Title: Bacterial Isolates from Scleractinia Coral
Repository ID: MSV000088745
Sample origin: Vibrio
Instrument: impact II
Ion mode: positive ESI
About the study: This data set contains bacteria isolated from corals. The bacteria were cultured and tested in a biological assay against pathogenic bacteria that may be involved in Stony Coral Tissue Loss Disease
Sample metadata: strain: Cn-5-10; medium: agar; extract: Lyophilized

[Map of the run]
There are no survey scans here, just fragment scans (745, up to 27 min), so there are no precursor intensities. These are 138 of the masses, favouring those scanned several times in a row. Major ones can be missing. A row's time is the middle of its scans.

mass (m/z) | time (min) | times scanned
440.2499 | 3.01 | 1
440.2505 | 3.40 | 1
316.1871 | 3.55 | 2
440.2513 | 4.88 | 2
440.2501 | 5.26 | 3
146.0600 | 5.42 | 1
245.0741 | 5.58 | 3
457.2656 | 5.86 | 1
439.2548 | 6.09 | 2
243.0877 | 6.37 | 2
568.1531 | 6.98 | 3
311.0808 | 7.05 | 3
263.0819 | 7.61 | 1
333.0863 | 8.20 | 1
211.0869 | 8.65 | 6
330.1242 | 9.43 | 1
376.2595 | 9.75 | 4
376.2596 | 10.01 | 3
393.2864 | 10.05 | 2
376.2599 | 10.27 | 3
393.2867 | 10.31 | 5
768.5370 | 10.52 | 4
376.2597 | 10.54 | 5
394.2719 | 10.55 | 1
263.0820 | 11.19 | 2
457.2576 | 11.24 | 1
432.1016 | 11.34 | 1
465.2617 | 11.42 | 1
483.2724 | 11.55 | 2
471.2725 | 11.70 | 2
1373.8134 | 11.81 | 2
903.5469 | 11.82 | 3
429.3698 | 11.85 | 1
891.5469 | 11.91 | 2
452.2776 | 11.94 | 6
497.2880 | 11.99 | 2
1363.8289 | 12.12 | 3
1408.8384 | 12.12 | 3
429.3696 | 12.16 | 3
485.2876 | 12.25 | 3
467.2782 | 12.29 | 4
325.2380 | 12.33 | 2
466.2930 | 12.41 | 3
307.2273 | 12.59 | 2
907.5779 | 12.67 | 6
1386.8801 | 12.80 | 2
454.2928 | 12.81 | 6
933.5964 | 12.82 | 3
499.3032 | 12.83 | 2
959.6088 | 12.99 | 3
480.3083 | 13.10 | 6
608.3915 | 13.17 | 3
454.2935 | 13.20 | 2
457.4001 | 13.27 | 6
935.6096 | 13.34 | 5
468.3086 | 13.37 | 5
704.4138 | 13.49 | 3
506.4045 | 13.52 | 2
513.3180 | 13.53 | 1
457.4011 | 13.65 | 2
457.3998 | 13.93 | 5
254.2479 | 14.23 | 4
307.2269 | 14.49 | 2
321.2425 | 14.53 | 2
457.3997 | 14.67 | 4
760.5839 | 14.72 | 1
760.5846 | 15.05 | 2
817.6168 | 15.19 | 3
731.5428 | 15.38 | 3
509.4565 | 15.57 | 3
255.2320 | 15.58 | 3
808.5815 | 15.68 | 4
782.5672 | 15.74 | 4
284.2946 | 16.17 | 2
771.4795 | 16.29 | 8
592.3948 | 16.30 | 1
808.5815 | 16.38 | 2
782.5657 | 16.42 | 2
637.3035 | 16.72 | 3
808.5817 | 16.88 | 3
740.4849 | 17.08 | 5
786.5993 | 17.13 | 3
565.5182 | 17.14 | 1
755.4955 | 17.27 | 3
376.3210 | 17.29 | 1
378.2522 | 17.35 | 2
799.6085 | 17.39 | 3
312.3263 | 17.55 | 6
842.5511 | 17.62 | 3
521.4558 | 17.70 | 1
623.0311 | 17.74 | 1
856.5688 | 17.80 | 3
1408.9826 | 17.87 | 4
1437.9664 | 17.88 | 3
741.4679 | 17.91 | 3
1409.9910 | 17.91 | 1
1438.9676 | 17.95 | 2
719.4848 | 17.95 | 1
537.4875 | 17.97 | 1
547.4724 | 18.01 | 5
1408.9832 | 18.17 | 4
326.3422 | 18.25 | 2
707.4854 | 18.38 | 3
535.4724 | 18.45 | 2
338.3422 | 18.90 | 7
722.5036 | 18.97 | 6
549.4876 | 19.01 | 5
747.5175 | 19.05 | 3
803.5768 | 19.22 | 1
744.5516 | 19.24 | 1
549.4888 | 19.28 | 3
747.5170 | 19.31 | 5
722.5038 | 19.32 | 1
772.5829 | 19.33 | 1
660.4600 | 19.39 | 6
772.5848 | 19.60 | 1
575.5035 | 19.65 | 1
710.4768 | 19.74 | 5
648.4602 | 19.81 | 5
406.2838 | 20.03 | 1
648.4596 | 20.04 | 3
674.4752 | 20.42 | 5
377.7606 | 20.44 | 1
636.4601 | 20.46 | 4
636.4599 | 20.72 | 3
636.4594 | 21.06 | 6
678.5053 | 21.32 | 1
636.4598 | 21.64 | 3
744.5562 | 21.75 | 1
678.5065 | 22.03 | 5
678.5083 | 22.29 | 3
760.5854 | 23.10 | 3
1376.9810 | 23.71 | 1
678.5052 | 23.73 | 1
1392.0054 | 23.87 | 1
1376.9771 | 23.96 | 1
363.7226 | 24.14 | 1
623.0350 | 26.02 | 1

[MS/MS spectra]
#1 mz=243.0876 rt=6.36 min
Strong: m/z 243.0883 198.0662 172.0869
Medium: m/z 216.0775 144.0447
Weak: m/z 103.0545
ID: Likely lumichrome, Cc1cc2nc3[nH]c(=O)[nH]c(=O)c3nc2cc1C or a close isomer (C12H10N4O2, [M+H]+). Class: Pteridines and derivatives.
Candidates for C12H10N4O2 [M+H]+, with the chance of each: lumichrome, Cc1cc2nc3[nH]c(=O)[nH]c(=O)c3nc2cc1C 0.44; 6,7-dimethyl-1H-benzo[g]pteridine-2,4-dione, Cc1ccc2nc3[nH]c(=O)[nH]c(=O)c3nc2c1C 0.06; 8,9-dimethyl-1H-pyrimido[5,4-c]cinnoline-2,4-dione, Cc1cc2nnc3c(=O)[nH]c(=O)[nH]c3c2cc1C 0.04; 7,9-dimethyl-1H-benzo[g]pteridine-2,4-dione, Cc1cc(C)c2nc3[nH]c(=O)[nH]c(=O)c3nc2c1 0.04; 6,9-dimethyl-1H-benzo[g]pteridine-2,4-dione, Cc1ccc(C)c2nc3c(=O)[nH]c(=O)[nH]c3nc12 0.03; something else 0.39

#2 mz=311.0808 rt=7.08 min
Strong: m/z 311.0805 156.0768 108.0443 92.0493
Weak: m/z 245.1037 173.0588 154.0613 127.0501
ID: Peaks explained: 156.0768 C6H10N3O2+, 154.0613 C6H8N3O2+, 108.0443 C6H6NO+, 92.0493 C6H6N+. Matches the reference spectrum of Sulfadimethoxine. Formula C12H14N4O4S, ion [M+H]+, structure COc1cc(NS(=O)(=O)c2ccc(N)cc2)nc(OC)n1. Belongs to Benzenoids / Benzene and substituted derivatives.

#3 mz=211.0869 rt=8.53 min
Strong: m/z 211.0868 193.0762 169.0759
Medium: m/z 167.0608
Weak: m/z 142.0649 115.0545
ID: Fragment formulas: 193.0762 C13H9N2+, 169.0759 C11H9N2+, 167.0608 C11H7N2+, 142.0649 C10H8N+, 115.0545 C9H7+. Likely 1-acetyl beta carboline, CC(=O)c1nccc2c1[nH]c1ccccc12 (C13H10N2O, [M+H]+).
Candidates for C13H10N2O [M+H]+, with the chance of each: 1-acetyl beta carboline, CC(=O)c1nccc2c1[nH]c1ccccc12 0.74; 1-(3H-benzo[e]benzimidazol-2-yl)ethanone, CC(=O)c1nc2c(ccc3ccccc32)[nH]1 0.05; something else 0.21

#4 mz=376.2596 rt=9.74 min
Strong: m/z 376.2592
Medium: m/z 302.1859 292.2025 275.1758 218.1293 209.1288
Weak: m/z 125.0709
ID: Assigned product ions: 302.1859 C17H24N3O2+, 292.2025 C16H26N3O2+, 275.1758 C16H23N2O2+, 218.1293 C12H16N3O+, 209.1288 C11H17N2O2+, 125.0709 C6H9N2O+. [M+H]+ of C21H33N3O3; best candidate, uncertain: CC(C)(C)C(=O)Nc1cc(NC(=O)C(C)(C)C)cc(NC(=O)C(C)(C)C)c1. Class: Benzene and substituted derivatives.
Candidates for C21H33N3O3 [M+H]+, with the chance of each: CC(C)(C)C(=O)Nc1cc(NC(=O)C(C)(C)C)cc(NC(=O)C(C)(C)C)c1 0.68; something else 0.32

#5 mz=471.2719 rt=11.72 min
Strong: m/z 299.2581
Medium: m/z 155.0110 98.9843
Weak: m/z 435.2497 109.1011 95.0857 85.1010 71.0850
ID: Assigned ions: 299.2581 C18H35O3+, 155.0110 C3H8O5P+, 98.9843 H4O4P+, 85.1010 C6H13+. Lipid LPG 15:0 (C21H43O9P, [M+H]+); chains and positions are not fixed.

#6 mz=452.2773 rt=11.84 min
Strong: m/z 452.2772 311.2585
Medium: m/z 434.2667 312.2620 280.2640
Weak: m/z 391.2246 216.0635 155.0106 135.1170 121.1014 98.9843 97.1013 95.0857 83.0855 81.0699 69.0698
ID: Fragment formulas: 434.2667 C21H41NO6P+, 311.2585 C19H35O3+. [M+H]+ of LPE 16:1, C21H42NO7P (rule-based lipid annotation). The chain is known only by its carbons and double bonds.

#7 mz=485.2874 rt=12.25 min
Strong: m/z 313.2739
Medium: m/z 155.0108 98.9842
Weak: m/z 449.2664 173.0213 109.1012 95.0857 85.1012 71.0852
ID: Losses: H4O2 (two waters) to 449.2664. Level 3: C22H45O9P | [M+H]+ | LPG 16:0 or isomer. Branching and the place of the chain on the backbone are not determined. (lysophosphatidylglycerol)

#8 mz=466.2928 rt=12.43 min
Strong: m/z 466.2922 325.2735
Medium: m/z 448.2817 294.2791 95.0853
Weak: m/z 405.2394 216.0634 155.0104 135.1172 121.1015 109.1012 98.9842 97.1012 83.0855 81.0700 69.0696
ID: Lipid: LPE 17:1 (C22H44NO7P, [M+H]+).

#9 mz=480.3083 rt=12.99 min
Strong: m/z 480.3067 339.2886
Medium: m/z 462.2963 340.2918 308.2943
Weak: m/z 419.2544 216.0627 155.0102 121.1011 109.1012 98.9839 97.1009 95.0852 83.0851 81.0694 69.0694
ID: Lipid: LPE 18:1 (C23H46NO7P, [M+H]+). Double-bond position and branching are not determined.

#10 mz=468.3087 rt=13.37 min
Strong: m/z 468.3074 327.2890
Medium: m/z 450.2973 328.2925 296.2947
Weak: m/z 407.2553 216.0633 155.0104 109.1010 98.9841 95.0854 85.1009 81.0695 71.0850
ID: Assigned product ions: 450.2973 C22H45NO6P+, 407.2553 C20H40O6P+, 327.2890 C20H39O3+, 296.2947 C19H38NO+. LPE 17:0, C22H46NO7P, [M+H]+; lysophosphatidylethanolamine by its class-specific fragments.

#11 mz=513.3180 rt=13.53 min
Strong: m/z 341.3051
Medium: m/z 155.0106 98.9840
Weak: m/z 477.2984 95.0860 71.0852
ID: Tentatively the lipid LPG 18:0 (C24H49O9P, [M+H]+).

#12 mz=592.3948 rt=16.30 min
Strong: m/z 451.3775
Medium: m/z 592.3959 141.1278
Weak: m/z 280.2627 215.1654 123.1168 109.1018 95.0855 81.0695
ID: Fragments are those of a phosphatidylethanolamine. Mass fits PE 25:1, C30H58NO8P, as [M+H]+.

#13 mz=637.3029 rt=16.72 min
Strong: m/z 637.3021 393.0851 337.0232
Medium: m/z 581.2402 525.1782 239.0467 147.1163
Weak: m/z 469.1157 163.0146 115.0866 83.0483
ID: [M+H]+ of C33H50O8P2; best candidate, uncertain: CC(C)(C)c1ccc(OP2(=O)OCC3(CO2)COP(=O)(Oc2ccc(C(C)(C)C)cc2C(C)(C)C)OC3)c(C(C)(C)C)c1.
Candidates for C33H50O8P2 [M+H]+, with the chance of each: CC(C)(C)c1ccc(OP2(=O)OCC3(CO2)COP(=O)(Oc2ccc(C(C)(C)C)cc2C(C)(C)C)OC3)c(C(C)(C)C)c1 0.64; something else 0.36

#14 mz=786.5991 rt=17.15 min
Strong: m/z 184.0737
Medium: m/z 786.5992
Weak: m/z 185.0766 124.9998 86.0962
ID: Lipid: PC 36:2 (C44H84NO8P, [M+H]+). Only the total of carbons and double bonds is known.

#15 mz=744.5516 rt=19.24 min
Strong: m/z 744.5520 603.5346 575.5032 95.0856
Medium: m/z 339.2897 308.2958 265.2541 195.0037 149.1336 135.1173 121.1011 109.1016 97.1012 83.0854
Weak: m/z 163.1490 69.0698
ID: Fragments: 603.5346 C39H71O4+, 575.5032 C37H67O4+, 109.1016 C8H13+, 97.1012 C7H13+, 95.0856 C7H11+, 83.0854 C6H11+. [M+H]+ of PE 36:2, C41H78NO8P (rule-based lipid annotation).

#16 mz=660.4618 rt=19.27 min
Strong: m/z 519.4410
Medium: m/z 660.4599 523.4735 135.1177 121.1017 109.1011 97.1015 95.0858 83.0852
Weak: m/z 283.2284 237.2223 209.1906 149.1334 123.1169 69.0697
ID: Peaks explained: 519.4410 C33H59O4+, 109.1011 C8H13+, 95.0858 C7H11+. Level 3: PE 30:2 | C35H66NO8P | [M+H]+.

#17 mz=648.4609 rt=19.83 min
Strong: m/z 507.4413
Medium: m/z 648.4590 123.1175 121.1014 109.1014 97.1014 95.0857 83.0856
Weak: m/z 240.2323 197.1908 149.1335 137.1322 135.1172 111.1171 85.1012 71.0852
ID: Assigned ions: 507.4413 C32H59O4+, 121.1014 C9H13+, 109.1014 C8H13+, 97.1014 C7H13+, 95.0857 C7H11+, 83.0856 C6H11+. Fragments are those of a phosphatidylethanolamine. Mass fits PE 29:1, C34H66NO8P, as [M+H]+.

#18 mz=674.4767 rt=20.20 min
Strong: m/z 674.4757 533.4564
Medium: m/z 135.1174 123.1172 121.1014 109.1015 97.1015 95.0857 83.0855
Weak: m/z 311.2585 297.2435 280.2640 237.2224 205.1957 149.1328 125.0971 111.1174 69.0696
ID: Assigned product ions: 533.4564 C34H61O4+, 135.1174 C10H15+, 121.1014 C9H13+, 83.0855 C6H11+. phosphatidylethanolamine; PE 31:2; C36H68NO8P; [M+H]+. Only the total of carbons and double bonds is known.

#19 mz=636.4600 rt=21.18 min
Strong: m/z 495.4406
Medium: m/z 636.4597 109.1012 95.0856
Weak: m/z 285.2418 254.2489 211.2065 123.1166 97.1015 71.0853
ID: Assigned product ions: 495.4406 C31H59O4+, 95.0856 C7H11+. Level 3: PE 28:0 | C33H66NO8P | [M+H]+.

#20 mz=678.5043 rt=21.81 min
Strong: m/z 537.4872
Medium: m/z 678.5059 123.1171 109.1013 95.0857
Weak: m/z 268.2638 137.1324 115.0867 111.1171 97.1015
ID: Assigned product ions: 537.4872 C34H65O4+, 109.1013 C8H13+, 95.0857 C7H11+. Level 3: PE 31:0 | C36H72NO8P | [M+H]+. Only the total of carbons and double bonds is known.

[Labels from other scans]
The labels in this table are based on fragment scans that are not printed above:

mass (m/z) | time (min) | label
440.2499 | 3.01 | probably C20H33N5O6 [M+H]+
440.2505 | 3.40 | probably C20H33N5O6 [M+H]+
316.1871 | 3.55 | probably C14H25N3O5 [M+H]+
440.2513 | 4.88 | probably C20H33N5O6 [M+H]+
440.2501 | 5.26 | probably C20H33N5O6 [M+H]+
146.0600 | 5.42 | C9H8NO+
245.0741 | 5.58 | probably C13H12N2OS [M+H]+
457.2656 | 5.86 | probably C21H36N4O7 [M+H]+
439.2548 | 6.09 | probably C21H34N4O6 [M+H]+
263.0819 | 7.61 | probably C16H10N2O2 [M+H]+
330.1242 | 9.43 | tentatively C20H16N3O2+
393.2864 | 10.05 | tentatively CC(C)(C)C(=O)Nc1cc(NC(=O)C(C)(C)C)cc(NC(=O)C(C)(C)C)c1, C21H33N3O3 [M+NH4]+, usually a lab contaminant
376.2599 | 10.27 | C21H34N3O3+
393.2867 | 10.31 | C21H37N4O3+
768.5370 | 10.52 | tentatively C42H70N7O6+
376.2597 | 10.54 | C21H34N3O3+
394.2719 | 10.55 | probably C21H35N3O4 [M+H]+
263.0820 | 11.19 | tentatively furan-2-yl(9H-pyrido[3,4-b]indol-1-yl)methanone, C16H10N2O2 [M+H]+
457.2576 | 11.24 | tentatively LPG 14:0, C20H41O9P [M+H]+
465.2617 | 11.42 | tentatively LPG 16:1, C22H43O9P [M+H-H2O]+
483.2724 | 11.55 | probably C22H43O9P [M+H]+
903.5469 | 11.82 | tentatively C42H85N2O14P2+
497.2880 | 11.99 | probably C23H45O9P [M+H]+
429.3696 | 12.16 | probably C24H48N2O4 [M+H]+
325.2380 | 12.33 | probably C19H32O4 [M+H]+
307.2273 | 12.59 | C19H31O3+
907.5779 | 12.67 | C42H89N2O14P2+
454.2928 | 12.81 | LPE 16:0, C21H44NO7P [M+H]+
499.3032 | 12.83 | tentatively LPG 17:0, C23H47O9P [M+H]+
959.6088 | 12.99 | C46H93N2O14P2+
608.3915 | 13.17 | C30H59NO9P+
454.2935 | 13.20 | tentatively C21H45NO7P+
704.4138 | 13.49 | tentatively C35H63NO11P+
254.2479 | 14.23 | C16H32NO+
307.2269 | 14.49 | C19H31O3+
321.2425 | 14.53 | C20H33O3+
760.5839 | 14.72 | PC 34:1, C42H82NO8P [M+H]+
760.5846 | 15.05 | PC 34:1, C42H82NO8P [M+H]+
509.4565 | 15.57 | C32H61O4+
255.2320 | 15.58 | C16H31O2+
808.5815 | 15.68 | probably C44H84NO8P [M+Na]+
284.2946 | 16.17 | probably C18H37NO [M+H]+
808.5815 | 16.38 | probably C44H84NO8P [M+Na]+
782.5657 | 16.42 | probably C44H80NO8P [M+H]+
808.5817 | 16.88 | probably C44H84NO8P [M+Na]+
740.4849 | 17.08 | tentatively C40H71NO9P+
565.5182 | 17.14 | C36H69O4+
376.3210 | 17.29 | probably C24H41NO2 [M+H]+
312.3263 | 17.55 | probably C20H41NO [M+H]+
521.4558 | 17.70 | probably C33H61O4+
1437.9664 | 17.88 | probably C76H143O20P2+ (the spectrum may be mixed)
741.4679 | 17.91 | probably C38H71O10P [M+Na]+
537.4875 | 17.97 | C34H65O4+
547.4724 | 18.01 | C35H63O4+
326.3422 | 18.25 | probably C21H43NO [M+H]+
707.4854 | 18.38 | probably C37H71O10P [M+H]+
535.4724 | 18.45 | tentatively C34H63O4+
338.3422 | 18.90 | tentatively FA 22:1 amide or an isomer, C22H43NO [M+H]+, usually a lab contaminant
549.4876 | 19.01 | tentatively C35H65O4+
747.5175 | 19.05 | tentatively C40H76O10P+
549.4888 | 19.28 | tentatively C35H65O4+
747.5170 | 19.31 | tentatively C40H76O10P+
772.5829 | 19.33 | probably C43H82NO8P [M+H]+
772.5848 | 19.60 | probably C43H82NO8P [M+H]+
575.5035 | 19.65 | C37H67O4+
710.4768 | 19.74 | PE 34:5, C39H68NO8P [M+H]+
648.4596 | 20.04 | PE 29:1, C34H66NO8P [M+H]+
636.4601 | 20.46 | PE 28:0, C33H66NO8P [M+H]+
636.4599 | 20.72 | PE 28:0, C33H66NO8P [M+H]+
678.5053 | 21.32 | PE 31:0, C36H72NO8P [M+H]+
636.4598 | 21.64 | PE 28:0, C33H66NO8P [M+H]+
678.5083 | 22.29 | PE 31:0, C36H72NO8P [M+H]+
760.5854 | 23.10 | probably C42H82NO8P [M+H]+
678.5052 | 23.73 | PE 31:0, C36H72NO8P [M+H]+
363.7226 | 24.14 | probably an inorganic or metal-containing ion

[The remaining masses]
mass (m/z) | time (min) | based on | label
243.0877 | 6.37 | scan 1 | likely lumichrome or an isomer, C12H10N4O2 [M+H]+
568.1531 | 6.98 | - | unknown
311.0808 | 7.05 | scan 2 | putatively Sulfadimethoxine, C12H14N4O4S [M+H]+, often an added standard
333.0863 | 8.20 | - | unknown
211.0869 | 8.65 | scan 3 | likely 1-acetyl beta carboline, C13H10N2O [M+H]+
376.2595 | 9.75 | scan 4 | tentatively CC(C)(C)C(=O)Nc1cc(NC(=O)C(C)(C)C)cc(NC(=O)C(C)(C)C)c1, C21H33N3O3 [M+H]+, usually a lab contaminant
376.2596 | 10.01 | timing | probably [M+H]+ of the molecule that gives 393.2864 (C21H33N3O3), usually a lab contaminant
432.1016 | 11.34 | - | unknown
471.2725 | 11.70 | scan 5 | LPG 15:0, C21H43O9P [M+H]+
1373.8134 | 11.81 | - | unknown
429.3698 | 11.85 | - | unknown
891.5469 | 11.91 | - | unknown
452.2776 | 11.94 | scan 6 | LPE 16:1, C21H42NO7P [M+H]+
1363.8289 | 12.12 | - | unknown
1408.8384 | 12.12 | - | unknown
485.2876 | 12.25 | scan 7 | tentatively LPG 16:0 or an isomer, C22H45O9P [M+H]+
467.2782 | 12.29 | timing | probably [M+H-H2O]+ of the molecule that gives 485.2876 (tentatively LPG 16:0 or an isomer)
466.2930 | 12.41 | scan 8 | LPE 17:1, C22H44NO7P [M+H]+
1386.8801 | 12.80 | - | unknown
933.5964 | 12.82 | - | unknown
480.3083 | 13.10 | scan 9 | LPE 18:1, C23H46NO7P [M+H]+
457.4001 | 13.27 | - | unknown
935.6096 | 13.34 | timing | probably [2M+H]+ of the molecule that gives 468.3086 (LPE 17:0)
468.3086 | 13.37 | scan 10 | LPE 17:0, C22H46NO7P [M+H]+
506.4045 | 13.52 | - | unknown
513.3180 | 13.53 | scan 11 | tentatively LPG 18:0, C24H49O9P [M+H]+
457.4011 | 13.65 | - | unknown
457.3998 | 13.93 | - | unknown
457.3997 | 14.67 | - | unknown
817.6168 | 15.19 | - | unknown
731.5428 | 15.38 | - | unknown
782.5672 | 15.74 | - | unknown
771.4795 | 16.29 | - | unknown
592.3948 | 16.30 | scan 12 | PE 25:1, C30H58NO8P [M+H]+
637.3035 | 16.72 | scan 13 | tentatively CC(C)(C)c1ccc(OP2(=O)OCC3(CO2)COP(=O)(Oc2ccc(C(C)(C)C)cc2C(C)(C)C)OC3)c(C(C)(C)C)c1, C33H50O8P2 [M+H]+, usually a lab contaminant
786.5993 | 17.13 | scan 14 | PC 36:2, C44H84NO8P [M+H]+
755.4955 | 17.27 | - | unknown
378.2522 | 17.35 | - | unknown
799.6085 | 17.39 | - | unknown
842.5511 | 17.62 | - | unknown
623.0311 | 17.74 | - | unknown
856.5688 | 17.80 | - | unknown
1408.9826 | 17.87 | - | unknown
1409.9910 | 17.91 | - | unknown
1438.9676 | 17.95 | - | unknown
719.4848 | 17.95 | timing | probably [M+H]+ of the molecule that gives 741.4679 (C38H71O10P)
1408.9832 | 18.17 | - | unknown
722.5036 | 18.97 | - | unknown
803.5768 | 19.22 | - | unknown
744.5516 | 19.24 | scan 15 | PE 36:2, C41H78NO8P [M+H]+
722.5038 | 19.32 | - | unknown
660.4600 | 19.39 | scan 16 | PE 30:2, C35H66NO8P [M+H]+
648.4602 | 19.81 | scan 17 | PE 29:1, C34H66NO8P [M+H]+
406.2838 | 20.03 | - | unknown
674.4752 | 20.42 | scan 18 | PE 31:2, C36H68NO8P [M+H]+
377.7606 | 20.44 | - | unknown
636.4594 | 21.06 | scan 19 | PE 28:0, C33H66NO8P [M+H]+
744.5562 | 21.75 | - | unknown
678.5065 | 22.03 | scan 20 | PE 31:0, C36H72NO8P [M+H]+
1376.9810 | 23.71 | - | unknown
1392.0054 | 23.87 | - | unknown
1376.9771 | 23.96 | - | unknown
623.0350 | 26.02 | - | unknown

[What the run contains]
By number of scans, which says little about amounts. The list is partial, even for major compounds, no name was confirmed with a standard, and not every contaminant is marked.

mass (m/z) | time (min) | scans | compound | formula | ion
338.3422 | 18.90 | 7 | tentatively FA 22:1 amide or an isomer, usually a lab contaminant | C22H43NO | [M+H]+
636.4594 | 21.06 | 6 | PE 28:0 | C33H66NO8P | [M+H]+
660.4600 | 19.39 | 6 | PE 30:2 | C35H66NO8P | [M+H]+
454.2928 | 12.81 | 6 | LPE 16:0 | C21H44NO7P | [M+H]+
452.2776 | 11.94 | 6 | LPE 16:1 | C21H42NO7P | [M+H]+
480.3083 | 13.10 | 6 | LPE 18:1 | C23H46NO7P | [M+H]+
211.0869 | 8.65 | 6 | likely 1-acetyl beta carboline | C13H10N2O | [M+H]+
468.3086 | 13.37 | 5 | LPE 17:0 | C22H46NO7P | [M+H]+
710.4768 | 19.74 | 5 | PE 34:5 | C39H68NO8P | [M+H]+
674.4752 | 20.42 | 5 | PE 31:2 | C36H68NO8P | [M+H]+
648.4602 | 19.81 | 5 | PE 29:1 | C34H66NO8P | [M+H]+
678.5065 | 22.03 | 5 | PE 31:0 | C36H72NO8P | [M+H]+
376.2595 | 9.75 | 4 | tentatively CC(C)(C)C(=O)Nc1cc(NC(=O)C(C)(C)C)cc(NC(=O)C(C)(C)C)c1, usually a lab contaminant | C21H33N3O3 | [M+H]+
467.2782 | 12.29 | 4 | tentatively LPG 16:0 or an isomer | C22H45O9P | probably [M+H-H2O]+
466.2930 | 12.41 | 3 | LPE 17:1 | C22H44NO7P | [M+H]+
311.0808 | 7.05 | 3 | putatively Sulfadimethoxine, often an added standard | C12H14N4O4S | [M+H]+
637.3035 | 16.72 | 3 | tentatively CC(C)(C)c1ccc(OP2(=O)OCC3(CO2)COP(=O)(Oc2ccc(C(C)(C)C)cc2C(C)(C)C)OC3)c(C(C)(C)C)c1, usually a lab contaminant | C33H50O8P2 | [M+H]+
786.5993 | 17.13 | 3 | PC 36:2 | C44H84NO8P | [M+H]+
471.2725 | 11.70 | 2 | LPG 15:0 | C21H43O9P | [M+H]+
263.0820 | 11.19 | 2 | tentatively furan-2-yl(9H-pyrido[3,4-b]indol-1-yl)methanone | C16H10N2O2 | [M+H]+
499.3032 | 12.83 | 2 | tentatively LPG 17:0 | C23H47O9P | [M+H]+
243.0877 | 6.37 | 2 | likely lumichrome or an isomer | C12H10N4O2 | [M+H]+
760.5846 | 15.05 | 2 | PC 34:1 | C42H82NO8P | [M+H]+
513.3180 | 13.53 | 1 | tentatively LPG 18:0 | C24H49O9P | [M+H]+
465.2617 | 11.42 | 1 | tentatively LPG 16:1 | C22H43O9P | [M+H-H2O]+
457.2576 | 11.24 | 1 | tentatively LPG 14:0 | C20H41O9P | [M+H]+
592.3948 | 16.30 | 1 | PE 25:1 | C30H58NO8P | [M+H]+
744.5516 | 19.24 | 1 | PE 36:2 | C41H78NO8P | [M+H]+